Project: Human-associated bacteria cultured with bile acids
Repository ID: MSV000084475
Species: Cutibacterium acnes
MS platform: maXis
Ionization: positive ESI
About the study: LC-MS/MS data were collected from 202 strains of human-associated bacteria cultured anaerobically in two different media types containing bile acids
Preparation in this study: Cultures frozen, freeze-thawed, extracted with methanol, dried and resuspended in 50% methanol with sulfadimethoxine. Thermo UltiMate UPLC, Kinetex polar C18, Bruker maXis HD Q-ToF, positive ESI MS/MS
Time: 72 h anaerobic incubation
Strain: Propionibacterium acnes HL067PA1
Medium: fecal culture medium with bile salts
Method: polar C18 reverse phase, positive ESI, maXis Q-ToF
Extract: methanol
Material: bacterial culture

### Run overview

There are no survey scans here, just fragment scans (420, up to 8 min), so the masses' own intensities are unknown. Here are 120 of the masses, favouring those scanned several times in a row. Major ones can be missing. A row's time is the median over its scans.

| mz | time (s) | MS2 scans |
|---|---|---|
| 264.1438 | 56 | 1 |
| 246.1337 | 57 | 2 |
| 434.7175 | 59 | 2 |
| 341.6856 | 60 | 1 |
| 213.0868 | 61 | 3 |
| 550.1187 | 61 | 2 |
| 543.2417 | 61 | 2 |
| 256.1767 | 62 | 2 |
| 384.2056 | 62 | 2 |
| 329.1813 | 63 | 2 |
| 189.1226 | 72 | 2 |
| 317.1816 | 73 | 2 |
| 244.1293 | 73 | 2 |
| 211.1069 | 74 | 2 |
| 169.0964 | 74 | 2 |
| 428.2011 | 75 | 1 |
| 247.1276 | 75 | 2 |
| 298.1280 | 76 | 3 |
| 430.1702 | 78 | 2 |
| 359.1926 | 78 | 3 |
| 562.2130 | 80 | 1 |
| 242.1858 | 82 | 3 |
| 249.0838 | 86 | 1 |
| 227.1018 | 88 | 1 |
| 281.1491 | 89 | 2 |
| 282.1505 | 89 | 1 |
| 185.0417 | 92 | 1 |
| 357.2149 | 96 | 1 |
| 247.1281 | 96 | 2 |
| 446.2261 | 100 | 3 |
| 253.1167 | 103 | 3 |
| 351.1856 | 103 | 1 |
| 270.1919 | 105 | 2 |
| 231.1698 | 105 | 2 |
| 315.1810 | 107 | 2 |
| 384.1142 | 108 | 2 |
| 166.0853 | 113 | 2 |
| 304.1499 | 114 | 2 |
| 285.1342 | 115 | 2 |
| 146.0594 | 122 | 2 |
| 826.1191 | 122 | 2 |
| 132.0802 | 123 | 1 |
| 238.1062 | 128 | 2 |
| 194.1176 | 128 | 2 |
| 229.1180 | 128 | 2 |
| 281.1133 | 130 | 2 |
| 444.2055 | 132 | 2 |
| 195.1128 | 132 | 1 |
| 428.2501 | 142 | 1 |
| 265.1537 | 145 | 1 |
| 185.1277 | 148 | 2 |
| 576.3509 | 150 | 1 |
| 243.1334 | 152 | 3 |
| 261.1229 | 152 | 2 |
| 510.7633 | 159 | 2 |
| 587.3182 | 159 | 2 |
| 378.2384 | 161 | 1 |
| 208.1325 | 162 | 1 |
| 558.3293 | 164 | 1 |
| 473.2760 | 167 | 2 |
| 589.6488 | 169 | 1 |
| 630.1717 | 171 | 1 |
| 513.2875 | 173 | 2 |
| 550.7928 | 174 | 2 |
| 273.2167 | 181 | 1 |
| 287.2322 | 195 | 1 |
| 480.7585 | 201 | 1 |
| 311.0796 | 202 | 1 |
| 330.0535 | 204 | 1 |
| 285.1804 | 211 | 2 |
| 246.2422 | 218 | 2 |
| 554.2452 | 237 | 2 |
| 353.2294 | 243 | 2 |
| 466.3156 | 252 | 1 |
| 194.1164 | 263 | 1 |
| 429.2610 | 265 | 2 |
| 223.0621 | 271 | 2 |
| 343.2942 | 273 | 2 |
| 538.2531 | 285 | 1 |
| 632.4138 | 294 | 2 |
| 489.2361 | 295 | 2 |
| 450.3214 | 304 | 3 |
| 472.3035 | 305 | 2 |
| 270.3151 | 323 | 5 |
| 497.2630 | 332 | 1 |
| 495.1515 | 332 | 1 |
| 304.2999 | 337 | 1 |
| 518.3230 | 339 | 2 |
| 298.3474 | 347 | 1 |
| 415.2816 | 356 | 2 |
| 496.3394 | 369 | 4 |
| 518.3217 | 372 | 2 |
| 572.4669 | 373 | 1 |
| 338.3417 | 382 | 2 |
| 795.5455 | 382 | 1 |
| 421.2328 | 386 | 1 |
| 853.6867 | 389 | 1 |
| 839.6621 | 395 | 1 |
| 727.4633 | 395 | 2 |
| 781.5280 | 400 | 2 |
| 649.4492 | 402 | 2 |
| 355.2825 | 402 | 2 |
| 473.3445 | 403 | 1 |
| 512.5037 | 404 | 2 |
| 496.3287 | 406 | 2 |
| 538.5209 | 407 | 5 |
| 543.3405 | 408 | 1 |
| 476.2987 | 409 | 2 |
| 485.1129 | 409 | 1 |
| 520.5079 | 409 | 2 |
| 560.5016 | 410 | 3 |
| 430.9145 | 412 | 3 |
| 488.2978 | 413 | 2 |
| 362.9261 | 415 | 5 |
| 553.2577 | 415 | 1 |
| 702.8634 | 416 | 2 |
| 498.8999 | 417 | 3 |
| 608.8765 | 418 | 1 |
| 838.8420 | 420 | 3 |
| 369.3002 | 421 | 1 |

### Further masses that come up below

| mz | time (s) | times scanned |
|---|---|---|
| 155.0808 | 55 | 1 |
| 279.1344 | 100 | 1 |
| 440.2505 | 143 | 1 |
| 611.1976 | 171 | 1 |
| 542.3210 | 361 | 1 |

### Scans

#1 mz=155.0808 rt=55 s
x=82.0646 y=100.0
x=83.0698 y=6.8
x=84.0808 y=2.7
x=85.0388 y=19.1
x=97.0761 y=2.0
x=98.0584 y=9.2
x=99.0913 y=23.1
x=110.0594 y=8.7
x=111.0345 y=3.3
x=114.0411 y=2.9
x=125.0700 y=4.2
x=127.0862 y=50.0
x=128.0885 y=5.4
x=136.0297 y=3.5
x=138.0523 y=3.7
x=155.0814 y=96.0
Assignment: Likely Cyclo-prolylglycine, O=C1NCC(=O)N2CCCC12 or a close isomer (C7H10N2O2, [M+H]+). (p = 0.80).
Fragment ions: 82.0646 = C5H8N+ loss of C2H3NO2; 85.0388 = C3H5N2O+ loss of C4H6O; 99.0913 = C5H11N2+ loss of C2O2; 110.0594 = C6H8NO+ loss of CH3NO; 125.0700 = C6H9N2O+ loss of CH2O; 127.0862 = C6H11N2O+ loss of CO; 155.0814 = precursor

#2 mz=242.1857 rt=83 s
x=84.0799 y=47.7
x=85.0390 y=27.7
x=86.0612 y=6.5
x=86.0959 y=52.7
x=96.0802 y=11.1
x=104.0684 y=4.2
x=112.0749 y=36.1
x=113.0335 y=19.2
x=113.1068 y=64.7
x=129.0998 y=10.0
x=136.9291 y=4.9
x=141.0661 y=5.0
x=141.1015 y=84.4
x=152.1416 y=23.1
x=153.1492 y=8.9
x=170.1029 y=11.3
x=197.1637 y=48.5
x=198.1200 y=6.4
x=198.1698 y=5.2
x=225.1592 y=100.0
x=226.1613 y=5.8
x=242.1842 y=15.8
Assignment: Ion C12H24N3O2+, likely [M+H]+ of C12H23N3O2; structure open. (p = 0.84).
Ranked candidates for C12H23N3O2 [M+H]+: 3-(4-aminobutyl)-6-(2-methylpropyl)piperazine-2,5-dione, CC(C)CC1NC(=O)C(CCCCN)NC1=O 0.27; 3-(4-aminobutyl)-6-[(2S)-butan-2-yl]piperazine-2,5-dione, CCC(C)C1NC(=O)C(CCCCN)NC1=O (in silico) 0.08; none of these 0.65
Fragment ions: 84.0799 = C5H10N+; 85.0390 = C3H5N2O+; 86.0959 = C5H12N+; 96.0802 = C6H10N+; 112.0749 = C6H10NO+; 113.0335 = C4H5N2O2+; 113.1068 = C6H13N2+; 141.0661 = C6H9N2O2+; 141.1015 = C7H13N2O+; 197.1637 = C11H21N2O+ loss of CH3NO; 225.1592 = C12H21N2O2+ loss of NH3; 242.1842 = precursor

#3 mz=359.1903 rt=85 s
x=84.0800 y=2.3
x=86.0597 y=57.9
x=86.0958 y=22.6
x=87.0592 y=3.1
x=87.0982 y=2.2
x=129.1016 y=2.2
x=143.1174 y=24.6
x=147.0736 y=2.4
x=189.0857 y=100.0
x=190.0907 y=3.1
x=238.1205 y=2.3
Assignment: Ion C15H27N4O6+, likely [M+H]+ of C15H26N4O6; structure open. (p = 0.97).
Ranked candidates for C15H26N4O6 [M+H]+: CC(C)CC(NC(=O)CN)C(=O)N1CC(O)CC1C(=O)NCC(=O)O (in silico) 0.10; CCC(C)C(NC(=O)CN)C(=O)N1CC(O)CC1C(=O)NCC(=O)O (in silico) 0.04; none of these 0.86
Fragment ions: 86.0597 = C4H8NO+; 86.0958 = C5H12N+; 143.1174 = C7H15N2O+; 189.0857 = C7H13N2O4+

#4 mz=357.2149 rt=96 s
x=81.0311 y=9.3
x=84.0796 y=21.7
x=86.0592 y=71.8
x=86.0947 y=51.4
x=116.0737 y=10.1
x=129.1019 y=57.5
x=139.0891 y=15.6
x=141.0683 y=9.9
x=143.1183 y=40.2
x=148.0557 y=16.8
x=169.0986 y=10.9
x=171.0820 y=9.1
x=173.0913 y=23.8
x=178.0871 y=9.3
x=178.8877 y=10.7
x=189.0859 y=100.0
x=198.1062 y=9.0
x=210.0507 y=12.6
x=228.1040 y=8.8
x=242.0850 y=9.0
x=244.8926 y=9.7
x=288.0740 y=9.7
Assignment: Tentatively Ile-Pro-Gln, CCC(C)C(N)C(=O)N1CCCC1C(=O)NC(CCC(N)=O)C(=O)O or a related isomer (C16H28N4O5, [M+H]+). This scan alone may not settle the call. (p = 0.51).
Ranked candidates for C16H28N4O5 [M+H]+: Ile-Pro-Gln, CCC(C)C(N)C(=O)N1CCCC1C(=O)NC(CCC(N)=O)C(=O)O 0.28; Leu-Pro-Gln, CC(C)CC(N)C(=O)N1CCCC1C(=O)NC(CCC(N)=O)C(=O)O 0.14; none of these 0.58
Fragment ions: 84.0796 = C5H10N+; 86.0592 = C4H8NO+; 129.1019 = C6H13N2O+; 143.1183 = C7H15N2O+; 173.0913 = C7H13N2O3+; 189.0859 = C7H13N2O4+; 210.0507 = C10H10O5+•

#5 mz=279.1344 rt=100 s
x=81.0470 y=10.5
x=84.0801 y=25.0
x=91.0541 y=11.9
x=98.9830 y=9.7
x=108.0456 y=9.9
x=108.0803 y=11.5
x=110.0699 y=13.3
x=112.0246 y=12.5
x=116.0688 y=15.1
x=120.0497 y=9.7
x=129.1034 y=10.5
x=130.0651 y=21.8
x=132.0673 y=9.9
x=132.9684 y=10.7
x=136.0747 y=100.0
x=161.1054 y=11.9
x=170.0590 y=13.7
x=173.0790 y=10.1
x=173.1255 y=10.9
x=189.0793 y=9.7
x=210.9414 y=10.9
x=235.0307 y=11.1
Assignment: Tentatively tyrosyl-proline, NC(Cc1ccc(O)cc1)C(=O)N1CCCC1C(=O)O or a related isomer (C14H18N2O4, [M+H]+). This scan alone may not settle the call. (p = 0.57).
Ranked candidates for C14H18N2O4 [M+H]+: tyrosyl-proline, NC(Cc1ccc(O)cc1)C(=O)N1CCCC1C(=O)O 0.16; none of these 0.84
Fragment ions: 84.0801 = C5H10N+; 91.0541 = C7H7+; 108.0803 = C7H10N+; 130.0651 = C9H8N+; 136.0747 = C8H10NO+; 170.0590 = C11H8NO+

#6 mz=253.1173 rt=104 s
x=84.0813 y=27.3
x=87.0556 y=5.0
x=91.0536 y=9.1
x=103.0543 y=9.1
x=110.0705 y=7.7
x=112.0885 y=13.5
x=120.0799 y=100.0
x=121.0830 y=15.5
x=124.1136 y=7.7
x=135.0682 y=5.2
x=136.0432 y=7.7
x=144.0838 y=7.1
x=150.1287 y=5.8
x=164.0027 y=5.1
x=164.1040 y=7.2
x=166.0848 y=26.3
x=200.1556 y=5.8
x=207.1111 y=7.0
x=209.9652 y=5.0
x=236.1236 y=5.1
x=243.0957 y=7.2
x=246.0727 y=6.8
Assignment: Ion C12H17N2O4+, likely [M+H]+ of C12H16N2O4; structure open. This scan alone may not settle the call. (p = 0.87).
Fragment ions: 84.0813 = C5H10N+; 87.0556 = C3H7N2O+; 91.0536 = C7H7+; 103.0543 = C8H7+; 120.0799 = C8H10N+; 166.0848 = C9H12NO2+ loss of C3H5NO2; 207.1111 = C11H15N2O2+ loss of CH2O2

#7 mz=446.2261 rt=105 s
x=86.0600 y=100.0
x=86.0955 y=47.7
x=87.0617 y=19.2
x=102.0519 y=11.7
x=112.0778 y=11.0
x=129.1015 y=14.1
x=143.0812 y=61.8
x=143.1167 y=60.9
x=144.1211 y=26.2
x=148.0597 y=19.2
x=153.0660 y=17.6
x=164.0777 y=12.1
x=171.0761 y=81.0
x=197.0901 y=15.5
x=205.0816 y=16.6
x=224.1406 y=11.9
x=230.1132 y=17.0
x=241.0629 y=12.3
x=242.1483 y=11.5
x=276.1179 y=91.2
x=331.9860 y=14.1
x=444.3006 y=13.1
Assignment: Ion C18H32N5O8+, likely [M+H]+ of C18H31N5O8; structure open. This scan alone may not settle the call. (p = 0.86).
Fragment ions: 86.0600 = C4H8NO+; 86.0955 = C5H12N+; 129.1015 = C6H13N2O+; 143.0812 = C6H11N2O2+; 143.1167 = C7H15N2O+; 148.0597 = C5H10NO4+; 153.0660 = C7H9N2O2+; 171.0761 = C7H11N2O3+; 197.0901 = C7H11N5O2+•; 205.0816 = C7H13N2O5+; 224.1406 = C13H20O3+•; 230.1132 = C9H16N3O4+; 242.1483 = C11H20N3O3+; 276.1179 = C10H18N3O6+

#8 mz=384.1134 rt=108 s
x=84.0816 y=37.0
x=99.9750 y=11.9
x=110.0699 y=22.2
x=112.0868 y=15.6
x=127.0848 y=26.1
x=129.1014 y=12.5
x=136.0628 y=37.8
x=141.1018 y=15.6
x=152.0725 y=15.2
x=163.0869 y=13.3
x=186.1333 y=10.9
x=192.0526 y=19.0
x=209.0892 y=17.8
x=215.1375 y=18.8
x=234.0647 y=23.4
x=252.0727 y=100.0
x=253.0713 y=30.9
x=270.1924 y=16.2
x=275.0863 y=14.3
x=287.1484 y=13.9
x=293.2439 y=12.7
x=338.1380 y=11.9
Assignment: [M+H]+ of C14H17N5O8; best candidate, uncertain: S-N6-succinyladenosine, O=C(O)CC(Nc1ncnc2c1ncn2C1OC(CO)C(O)C1O)C(=O)O. (p = 0.67).
Ranked candidates for C14H17N5O8 [M+H]+: S-N6-succinyladenosine, O=C(O)CC(Nc1ncnc2c1ncn2C1OC(CO)C(O)C1O)C(=O)O 0.67; none of these 0.33
Fragment ions: 112.0868 = C5H10N3+; 129.1014 = C6H13N2O+; 136.0628 = C7H8N2O+•; 141.1018 = C7H13N2O+; 163.0869 = C9H11N2O+; 192.0526 = C9H8N2O3+•; 252.0727 = C9H10N5O4+; 275.0863 = C10H15N2O7+

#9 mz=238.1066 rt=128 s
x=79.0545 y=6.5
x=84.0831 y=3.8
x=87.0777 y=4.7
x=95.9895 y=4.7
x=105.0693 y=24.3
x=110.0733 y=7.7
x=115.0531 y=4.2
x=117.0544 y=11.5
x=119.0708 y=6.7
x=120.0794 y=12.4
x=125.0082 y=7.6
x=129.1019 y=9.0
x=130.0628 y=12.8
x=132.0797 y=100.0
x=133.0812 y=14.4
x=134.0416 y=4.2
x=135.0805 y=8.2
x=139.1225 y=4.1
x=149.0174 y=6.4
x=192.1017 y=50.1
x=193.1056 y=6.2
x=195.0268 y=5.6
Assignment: Tentatively 2-[(2-methoxyacetyl)amino]-3-phenylpropanoic acid, COCC(=O)NC(Cc1ccccc1)C(=O)O or a related isomer (C12H15NO4, [M+H]+). (p = 0.51). Likely class: Carboxylic acids and derivatives.
Ranked candidates for C12H15NO4 [M+H]+: 2-[(2-methoxyacetyl)amino]-3-phenylpropanoic acid, COCC(=O)NC(Cc1ccccc1)C(=O)O 0.34; N-lactoyl-phenylalanine, CC(O)C(=O)NC(Cc1ccccc1)C(=O)O 0.05; none of these 0.61
Fragment ions: 79.0545 = C6H7+; 105.0693 = C8H9+; 115.0531 = C9H7+; 117.0544 = C5H9O3+; 119.0708 = C5H11O3+; 120.0794 = C8H10N+; 132.0797 = C9H10N+; 135.0805 = C9H11O+; 192.1017 = C11H14NO2+ loss of CH2O2

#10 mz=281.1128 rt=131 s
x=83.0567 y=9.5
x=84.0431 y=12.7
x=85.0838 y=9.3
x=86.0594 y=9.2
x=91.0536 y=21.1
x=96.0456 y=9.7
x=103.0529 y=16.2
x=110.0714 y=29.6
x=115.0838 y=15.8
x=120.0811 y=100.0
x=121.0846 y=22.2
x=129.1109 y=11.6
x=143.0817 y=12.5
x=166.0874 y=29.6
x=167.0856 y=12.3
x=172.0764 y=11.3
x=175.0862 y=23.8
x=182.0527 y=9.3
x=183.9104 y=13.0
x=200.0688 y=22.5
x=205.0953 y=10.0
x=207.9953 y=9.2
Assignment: Tentatively Asp-Phe, NC(CC(=O)O)C(=O)NC(Cc1ccccc1)C(=O)O or a related isomer (C13H16N2O5, [M+H]+). (p = 0.58). Likely class: Carboxylic acids and derivatives.
Fragment ions: 86.0594 = C4H8NO+; 91.0536 = C7H7+; 120.0811 = C8H10N+; 143.0817 = C6H11N2O2+; 175.0862 = C10H11N2O+

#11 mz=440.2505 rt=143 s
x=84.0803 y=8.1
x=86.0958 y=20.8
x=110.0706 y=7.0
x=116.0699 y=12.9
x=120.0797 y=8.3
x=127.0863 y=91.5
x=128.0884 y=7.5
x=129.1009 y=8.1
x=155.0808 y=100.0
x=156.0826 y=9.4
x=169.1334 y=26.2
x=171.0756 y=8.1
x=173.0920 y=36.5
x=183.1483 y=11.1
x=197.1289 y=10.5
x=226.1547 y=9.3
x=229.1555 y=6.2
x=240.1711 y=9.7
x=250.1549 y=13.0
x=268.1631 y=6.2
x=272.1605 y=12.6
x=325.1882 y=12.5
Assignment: Tentatively CC(C)CC(NC(=O)C1CCCN1C(=O)CN)C(=O)NCC(=O)N1CCCC1C(=O)O or a related isomer (C20H33N5O6, [M+H]+). (p = 0.51).
Ranked candidates for C20H33N5O6 [M+H]+: CC(C)CC(NC(=O)C1CCCN1C(=O)CN)C(=O)NCC(=O)N1CCCC1C(=O)O 0.39; CCC(C)C(NC(=O)C1CCCN1C(=O)CN)C(=O)NCC(=O)N1CCCC1C(=O)O 0.15; none of these 0.46
Fragment ions: 84.0803 = C5H10N+; 86.0958 = C5H12N+; 110.0706 = C5H8N3+; 116.0699 = C5H10NO2+; 120.0797 = C8H10N+; 127.0863 = C6H11N2O+; 155.0808 = C7H11N2O2+; 169.1334 = C9H17N2O+; 171.0756 = C7H11N2O3+; 173.0920 = C7H13N2O3+; 183.1483 = C10H19N2O+; 197.1289 = C10H17N2O2+; 226.1547 = C11H20N3O2+; 250.1549 = C13H20N3O2+; 272.1605 = C12H22N3O4+

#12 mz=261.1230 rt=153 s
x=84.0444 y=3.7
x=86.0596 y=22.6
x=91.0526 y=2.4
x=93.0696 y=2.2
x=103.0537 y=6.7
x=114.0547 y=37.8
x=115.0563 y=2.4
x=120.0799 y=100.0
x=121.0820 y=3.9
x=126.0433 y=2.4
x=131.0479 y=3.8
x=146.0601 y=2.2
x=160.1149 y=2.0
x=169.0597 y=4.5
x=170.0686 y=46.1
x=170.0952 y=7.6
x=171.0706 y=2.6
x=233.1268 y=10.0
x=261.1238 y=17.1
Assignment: Formula C14H16N2O3, ion [M+H]+. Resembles cyclo(Phe-4-Hyp) (O=C1NC(Cc2ccccc2)C(=O)N2CC(O)CC12) but not peak for peak; possibly an isomer.
Fragment ions: 103.0537 = C8H7+; 114.0547 = C5H8NO2+; 120.0799 = C8H10N+; 131.0479 = C9H7O+; 170.0686 = C7H10N2O3+•; 233.1268 = C13H17N2O2+ loss of CO; 261.1238 = precursor

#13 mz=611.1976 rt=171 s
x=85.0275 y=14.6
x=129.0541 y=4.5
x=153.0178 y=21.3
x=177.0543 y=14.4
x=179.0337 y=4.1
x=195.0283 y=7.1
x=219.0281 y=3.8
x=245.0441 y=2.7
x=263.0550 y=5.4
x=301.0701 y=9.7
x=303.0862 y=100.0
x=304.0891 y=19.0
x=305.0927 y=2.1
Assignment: Tentatively Hesperidin, COc1ccc(C2CC(=O)c3c(O)cc(OC4OC(COC5OC(C)C(O)C(O)C5O)C(O)C(O)C4O)cc3O2)cc1O or a related isomer (C28H34O15, [M+H]+). (p = 0.52).
Fragment ions: 85.0275 = C4H5O2+; 129.0541 = C6H9O3+; 153.0178 = C7H5O4+; 177.0543 = C10H9O3+; 179.0337 = C9H7O4+; 195.0283 = C9H7O5+; 263.0550 = C13H11O6+; 301.0701 = C16H13O6+; 303.0862 = C16H15O6+

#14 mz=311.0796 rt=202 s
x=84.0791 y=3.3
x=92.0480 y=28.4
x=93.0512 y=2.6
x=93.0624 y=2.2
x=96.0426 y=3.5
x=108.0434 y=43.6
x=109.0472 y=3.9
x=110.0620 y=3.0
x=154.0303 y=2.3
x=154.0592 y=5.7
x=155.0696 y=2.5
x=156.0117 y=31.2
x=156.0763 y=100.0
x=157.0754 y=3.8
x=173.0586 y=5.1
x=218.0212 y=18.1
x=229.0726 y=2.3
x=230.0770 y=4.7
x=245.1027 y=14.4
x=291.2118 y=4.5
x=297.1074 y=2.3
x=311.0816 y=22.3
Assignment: C12H14N4O4S, [M+H]+: Sulfadimethoxine or an isomer (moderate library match). COc1cc(NS(=O)(=O)c2ccc(N)cc2)nc(OC)n1 Ambiguous: Sulfadoxine (COc1ncnc(NS(=O)(=O)c2ccc(N)cc2)c1OC) fits too.
Fragment ions: 108.0434 = C6H6NO+; 155.0696 = C8H11O3+; 156.0117 = C6H6NO2S+; 156.0763 = C6H10N3O2+; 218.0212 = C6H8N3O4S+ loss of C6H7N; 245.1027 = C12H13N4O2+ loss of H2O2S; 311.0816 = precursor

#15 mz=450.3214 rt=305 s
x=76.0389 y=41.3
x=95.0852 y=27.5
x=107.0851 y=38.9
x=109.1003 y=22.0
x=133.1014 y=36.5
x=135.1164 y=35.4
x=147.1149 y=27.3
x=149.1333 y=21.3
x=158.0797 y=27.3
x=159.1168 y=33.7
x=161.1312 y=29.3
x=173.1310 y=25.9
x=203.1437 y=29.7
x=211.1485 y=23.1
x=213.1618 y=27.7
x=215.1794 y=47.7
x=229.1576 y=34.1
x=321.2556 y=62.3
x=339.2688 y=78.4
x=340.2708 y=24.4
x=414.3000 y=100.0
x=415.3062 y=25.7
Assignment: [M+H]+ of C26H43NO5: Glycoursodeoxycholic acid, CC(CCC(=O)NCC(=O)O)C1CCC2C3C(O)CC4CC(O)CCC4(C)C3CCC12C, or an isomer much like it. (p = 0.92). Likely class: Steroids and steroid derivatives.
Fragment ions: 76.0389 = C2H6NO2+; 95.0852 = C7H11+; 107.0851 = C8H11+; 109.1003 = C8H13+; 133.1014 = C10H13+; 135.1164 = C10H15+; 158.0797 = C7H12NO3+; 159.1168 = C12H15+; 161.1312 = C12H17+; 173.1310 = C13H17+; 203.1437 = C14H19O+; 211.1485 = C16H19+; 215.1794 = C16H23+; 229.1576 = C16H21O+; 321.2556 = C24H33+; 339.2688 = C24H35O+; 414.3000 = C26H40NO3+ loss of 2 H2O

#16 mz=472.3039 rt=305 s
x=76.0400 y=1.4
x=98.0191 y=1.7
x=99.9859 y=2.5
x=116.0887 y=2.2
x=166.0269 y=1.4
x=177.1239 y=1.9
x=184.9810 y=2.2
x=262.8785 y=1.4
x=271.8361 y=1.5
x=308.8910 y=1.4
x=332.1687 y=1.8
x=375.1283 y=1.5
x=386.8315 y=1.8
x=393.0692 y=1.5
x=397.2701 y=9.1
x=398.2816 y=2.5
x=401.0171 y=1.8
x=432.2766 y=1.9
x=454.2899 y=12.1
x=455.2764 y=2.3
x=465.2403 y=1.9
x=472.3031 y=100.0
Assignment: Appears at about the same time as scan 15, and together they fit one molecule, C26H43NO5, as [M+H]+ there and [M+Na]+ here. Without that clue: Likely glycodeoxycholic acid, CC(CCC(=O)NCC(=O)O)C1CCC2C3CCC4CC(O)CCC4(C)C3CC(O)C12C or a close isomer (C26H43NO5, [M+Na]+).

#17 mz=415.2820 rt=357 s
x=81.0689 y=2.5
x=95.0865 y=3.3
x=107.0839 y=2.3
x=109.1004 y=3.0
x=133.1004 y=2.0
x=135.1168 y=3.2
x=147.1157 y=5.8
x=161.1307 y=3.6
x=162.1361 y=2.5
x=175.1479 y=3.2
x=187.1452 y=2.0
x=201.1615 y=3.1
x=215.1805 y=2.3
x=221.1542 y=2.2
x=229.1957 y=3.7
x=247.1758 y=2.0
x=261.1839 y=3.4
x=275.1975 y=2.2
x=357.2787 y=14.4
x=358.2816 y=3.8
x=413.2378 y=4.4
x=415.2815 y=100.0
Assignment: [M+Na]+ of C24H40O4: ChenoDeoxyCholic acid, CC(CCC(=O)O)C1CCC2C3C(O)CC4CC(O)CCC4(C)C3CCC12C, or an isomer much like it. (p = 0.91).
Fragment ions: 81.0689 = C6H9+; 109.1004 = C8H13+; 133.1004 = C10H13+; 135.1168 = C10H15+; 147.1157 = C11H15+; 175.1479 = C13H19+; 221.1542 = C14H21O2+; 229.1957 = C17H25+; 261.1839 = C17H25O2+; 275.1975 = C16H28NaO2+; 357.2787 = C24H37O2+; 415.2815 = precursor

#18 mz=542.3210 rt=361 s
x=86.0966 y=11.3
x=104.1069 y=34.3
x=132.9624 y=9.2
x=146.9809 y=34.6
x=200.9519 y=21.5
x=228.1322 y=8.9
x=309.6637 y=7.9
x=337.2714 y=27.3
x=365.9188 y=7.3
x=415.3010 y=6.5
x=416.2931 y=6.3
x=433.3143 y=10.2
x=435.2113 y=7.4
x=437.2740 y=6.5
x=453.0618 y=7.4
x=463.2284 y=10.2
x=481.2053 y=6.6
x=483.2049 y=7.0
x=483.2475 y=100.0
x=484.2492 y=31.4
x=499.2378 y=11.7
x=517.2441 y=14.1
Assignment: Tentatively the lipid LPC 18:2 (C26H50NO7P, [M+Na]+). (p = 0.59).
Fragment ions: 86.0966 = C5H12N+; 104.1069 = C5H14NO+; 146.9809 = C2H5NaO4P+; 416.2931 = C22H43NO4P+; 483.2475 = C23H41NaO7P+ loss of C3H9N

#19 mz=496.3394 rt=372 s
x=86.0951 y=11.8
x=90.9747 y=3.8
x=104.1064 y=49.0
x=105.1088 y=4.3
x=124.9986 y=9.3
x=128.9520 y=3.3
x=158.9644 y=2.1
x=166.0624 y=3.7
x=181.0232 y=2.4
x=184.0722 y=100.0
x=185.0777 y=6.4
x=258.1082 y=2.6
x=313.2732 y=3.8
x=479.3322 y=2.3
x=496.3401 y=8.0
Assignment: Level 3: LPC 16:0 | C24H50NO7P | [M+H]+. The spectrum gives chain length, not branching or attachment site.
Fragment ions: 104.1064 = C5H14NO+; 124.9986 = C2H6O4P+; 184.0722 = C5H15NO4P+; 496.3401 = precursor

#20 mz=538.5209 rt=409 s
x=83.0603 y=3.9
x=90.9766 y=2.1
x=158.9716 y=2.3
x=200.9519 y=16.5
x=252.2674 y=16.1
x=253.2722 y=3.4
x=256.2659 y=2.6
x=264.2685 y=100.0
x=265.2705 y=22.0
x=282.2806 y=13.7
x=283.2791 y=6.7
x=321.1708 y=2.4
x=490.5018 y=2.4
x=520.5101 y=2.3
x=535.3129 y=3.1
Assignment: Fragments are those of a ceramide. Mass fits Cer 18:1;O2/16:0, C34H67NO3, as [M+H]+.
Fragment ions: 252.2674 = C17H34N+; 264.2685 = C18H34N+

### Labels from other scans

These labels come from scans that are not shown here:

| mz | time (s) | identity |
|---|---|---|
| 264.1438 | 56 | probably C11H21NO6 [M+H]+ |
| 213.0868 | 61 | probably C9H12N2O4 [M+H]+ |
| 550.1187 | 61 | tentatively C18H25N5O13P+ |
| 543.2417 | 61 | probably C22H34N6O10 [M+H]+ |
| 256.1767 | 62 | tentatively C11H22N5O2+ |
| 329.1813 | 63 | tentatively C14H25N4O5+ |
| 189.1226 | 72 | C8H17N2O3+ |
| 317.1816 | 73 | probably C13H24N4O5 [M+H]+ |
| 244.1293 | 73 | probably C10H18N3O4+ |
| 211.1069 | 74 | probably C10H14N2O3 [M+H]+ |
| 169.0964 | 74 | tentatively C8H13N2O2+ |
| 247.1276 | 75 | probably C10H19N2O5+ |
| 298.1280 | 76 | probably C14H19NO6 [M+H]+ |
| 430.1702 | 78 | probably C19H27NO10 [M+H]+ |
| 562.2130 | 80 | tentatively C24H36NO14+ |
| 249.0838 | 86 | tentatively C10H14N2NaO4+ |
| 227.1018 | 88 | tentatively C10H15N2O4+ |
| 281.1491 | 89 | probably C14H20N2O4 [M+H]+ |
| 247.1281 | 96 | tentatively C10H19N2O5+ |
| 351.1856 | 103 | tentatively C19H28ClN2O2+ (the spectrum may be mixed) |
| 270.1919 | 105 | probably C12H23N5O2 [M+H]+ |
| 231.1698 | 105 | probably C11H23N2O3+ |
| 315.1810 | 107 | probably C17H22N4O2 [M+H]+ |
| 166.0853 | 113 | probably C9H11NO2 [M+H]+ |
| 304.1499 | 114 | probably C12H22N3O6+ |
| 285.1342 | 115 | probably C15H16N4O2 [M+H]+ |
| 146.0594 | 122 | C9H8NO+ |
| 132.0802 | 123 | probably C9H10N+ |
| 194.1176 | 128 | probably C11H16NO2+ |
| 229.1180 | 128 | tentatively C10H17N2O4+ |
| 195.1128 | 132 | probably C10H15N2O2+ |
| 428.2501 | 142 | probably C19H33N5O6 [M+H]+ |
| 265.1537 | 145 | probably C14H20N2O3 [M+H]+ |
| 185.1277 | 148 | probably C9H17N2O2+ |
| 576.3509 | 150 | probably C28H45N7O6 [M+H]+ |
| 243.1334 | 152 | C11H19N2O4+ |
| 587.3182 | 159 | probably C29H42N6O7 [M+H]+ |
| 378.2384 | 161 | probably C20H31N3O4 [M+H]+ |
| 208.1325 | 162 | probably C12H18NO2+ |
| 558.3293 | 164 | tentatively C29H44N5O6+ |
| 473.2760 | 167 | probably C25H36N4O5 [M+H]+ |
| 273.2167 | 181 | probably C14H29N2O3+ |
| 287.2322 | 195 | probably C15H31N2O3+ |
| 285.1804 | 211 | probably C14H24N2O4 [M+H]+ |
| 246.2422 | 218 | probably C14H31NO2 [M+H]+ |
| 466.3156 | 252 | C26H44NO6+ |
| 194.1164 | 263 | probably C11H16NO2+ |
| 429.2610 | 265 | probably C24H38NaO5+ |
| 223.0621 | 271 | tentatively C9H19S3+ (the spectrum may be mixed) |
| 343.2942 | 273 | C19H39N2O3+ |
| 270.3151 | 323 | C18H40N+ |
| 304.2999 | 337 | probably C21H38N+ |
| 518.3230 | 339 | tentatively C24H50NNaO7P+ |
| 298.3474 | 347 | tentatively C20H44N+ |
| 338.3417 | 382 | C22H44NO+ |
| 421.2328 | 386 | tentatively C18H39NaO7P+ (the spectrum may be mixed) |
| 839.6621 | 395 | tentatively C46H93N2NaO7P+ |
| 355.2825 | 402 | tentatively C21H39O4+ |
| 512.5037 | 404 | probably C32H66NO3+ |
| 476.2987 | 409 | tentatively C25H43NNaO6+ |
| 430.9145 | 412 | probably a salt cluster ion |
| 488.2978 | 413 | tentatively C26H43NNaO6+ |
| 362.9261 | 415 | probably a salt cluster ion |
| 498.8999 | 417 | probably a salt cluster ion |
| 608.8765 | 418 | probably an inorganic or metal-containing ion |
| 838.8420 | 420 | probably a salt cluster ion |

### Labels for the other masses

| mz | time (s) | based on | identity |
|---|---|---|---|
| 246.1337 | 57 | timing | probably [M+H-H2O]+ of the molecule that gives 264.1438 (C11H21NO6) |
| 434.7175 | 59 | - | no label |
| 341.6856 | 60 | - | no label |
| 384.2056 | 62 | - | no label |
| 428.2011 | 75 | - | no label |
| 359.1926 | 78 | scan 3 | probably C15H26N4O6 [M+H]+ |
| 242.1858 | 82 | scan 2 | probably C12H23N3O2 [M+H]+ |
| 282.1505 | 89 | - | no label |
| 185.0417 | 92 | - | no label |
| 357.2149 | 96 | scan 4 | tentatively Ile-Pro-Gln or an isomer, C16H28N4O5 [M+H]+ |
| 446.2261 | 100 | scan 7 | probably C18H31N5O8 [M+H]+ |
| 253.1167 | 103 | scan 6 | probably C12H16N2O4 [M+H]+ |
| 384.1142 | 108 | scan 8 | tentatively S-N6-succinyladenosine, C14H17N5O8 [M+H]+ |
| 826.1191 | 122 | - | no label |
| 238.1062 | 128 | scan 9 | tentatively 2-[(2-methoxyacetyl)amino]-3-phenylpropanoic acid or an isomer, C12H15NO4 [M+H]+ |
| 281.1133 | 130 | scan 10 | tentatively Asp-Phe or an isomer, C13H16N2O5 [M+H]+ |
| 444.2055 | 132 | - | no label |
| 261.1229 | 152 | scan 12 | tentatively cyclo(Phe-4-Hyp) or an isomer, C14H16N2O3 [M+H]+ |
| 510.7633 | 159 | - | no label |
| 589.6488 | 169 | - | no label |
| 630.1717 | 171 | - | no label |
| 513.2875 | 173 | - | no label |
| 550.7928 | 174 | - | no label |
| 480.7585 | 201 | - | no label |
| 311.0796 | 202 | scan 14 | tentatively Sulfadimethoxine or an isomer, C12H14N4O4S [M+H]+, often an added standard |
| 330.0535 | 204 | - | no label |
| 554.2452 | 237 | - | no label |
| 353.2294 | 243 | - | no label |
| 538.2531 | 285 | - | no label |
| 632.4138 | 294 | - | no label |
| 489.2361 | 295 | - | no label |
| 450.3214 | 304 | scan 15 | Glycoursodeoxycholic acid or an isomer, C26H43NO5 [M+H]+ |
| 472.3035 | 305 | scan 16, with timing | likely glycodeoxycholic acid or an isomer, C26H43NO5 [M+Na]+, though it may just be [M+Na]+ of the molecule that gives 450.3214 (Glycoursodeoxycholic acid or an isomer) |
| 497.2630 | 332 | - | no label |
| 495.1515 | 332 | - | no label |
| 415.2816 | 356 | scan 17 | ChenoDeoxyCholic acid or an isomer, C24H40O4 [M+Na]+ |
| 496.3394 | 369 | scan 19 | LPC 16:0, C24H50NO7P [M+H]+ |
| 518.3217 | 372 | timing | probably [M+Na]+ of the molecule that gives 496.3394 (LPC 16:0) |
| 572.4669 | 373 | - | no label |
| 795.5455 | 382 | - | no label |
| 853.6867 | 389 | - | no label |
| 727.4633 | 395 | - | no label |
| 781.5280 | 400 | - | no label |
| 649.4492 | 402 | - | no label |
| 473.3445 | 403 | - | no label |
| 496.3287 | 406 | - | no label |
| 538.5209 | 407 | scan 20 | Cer 18:1;O2/16:0, C34H67NO3 [M+H]+ |
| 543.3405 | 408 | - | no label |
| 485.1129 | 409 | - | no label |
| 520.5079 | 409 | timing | probably [M+H-H2O]+ of the molecule that gives 538.5209 (Cer 18:1;O2/16:0) |
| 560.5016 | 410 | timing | probably [M+Na]+ of the molecule that gives 538.5209 (Cer 18:1;O2/16:0) |
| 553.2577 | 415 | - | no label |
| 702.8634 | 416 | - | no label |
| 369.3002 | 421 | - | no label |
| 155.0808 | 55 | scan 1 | likely Cyclo-prolylglycine or an isomer, C7H10N2O2 [M+H]+ |
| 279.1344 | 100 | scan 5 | tentatively tyrosyl-proline or an isomer, C14H18N2O4 [M+H]+ |
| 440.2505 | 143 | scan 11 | tentatively CC(C)CC(NC(=O)C1CCCN1C(=O)CN)C(=O)NCC(=O)N1CCCC1C(=O)O or an isomer, C20H33N5O6 [M+H]+ |
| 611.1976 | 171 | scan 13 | tentatively Hesperidin or an isomer, C28H34O15 [M+H]+ |
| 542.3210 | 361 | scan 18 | tentatively LPC 18:2, C26H50NO7P [M+Na]+ |

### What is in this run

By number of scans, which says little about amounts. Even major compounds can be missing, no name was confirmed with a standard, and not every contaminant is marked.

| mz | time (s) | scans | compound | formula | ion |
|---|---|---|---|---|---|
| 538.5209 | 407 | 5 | Cer 18:1;O2/16:0 | C34H67NO3 | [M+H]+ |
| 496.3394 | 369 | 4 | LPC 16:0 | C24H50NO7P | [M+H]+ |
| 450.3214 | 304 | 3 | Glycoursodeoxycholic acid or an isomer | C26H43NO5 | [M+H]+ |
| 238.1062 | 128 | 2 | tentatively 2-[(2-methoxyacetyl)amino]-3-phenylpropanoic acid or an isomer | C12H15NO4 | [M+H]+ |
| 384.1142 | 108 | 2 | tentatively S-N6-succinyladenosine | C14H17N5O8 | [M+H]+ |
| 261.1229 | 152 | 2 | tentatively cyclo(Phe-4-Hyp) or an isomer | C14H16N2O3 | [M+H]+ |
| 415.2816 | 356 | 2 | ChenoDeoxyCholic acid or an isomer | C24H40O4 | [M+Na]+ |
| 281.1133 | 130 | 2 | tentatively Asp-Phe or an isomer | C13H16N2O5 | [M+H]+ |
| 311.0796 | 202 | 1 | tentatively Sulfadimethoxine or an isomer, often an added standard | C12H14N4O4S | [M+H]+ |
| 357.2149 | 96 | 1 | tentatively Ile-Pro-Gln or an isomer | C16H28N4O5 | [M+H]+ |
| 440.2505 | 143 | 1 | tentatively CC(C)CC(NC(=O)C1CCCN1C(=O)CN)C(=O)NCC(=O)N1CCCC1C(=O)O or an isomer | C20H33N5O6 | [M+H]+ |
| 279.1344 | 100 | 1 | tentatively tyrosyl-proline or an isomer | C14H18N2O4 | [M+H]+ |
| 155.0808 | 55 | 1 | likely Cyclo-prolylglycine or an isomer | C7H10N2O2 | [M+H]+ |
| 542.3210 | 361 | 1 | tentatively LPC 18:2 | C26H50NO7P | [M+Na]+ |
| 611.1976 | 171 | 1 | tentatively Hesperidin or an isomer | C28H34O15 | [M+H]+ |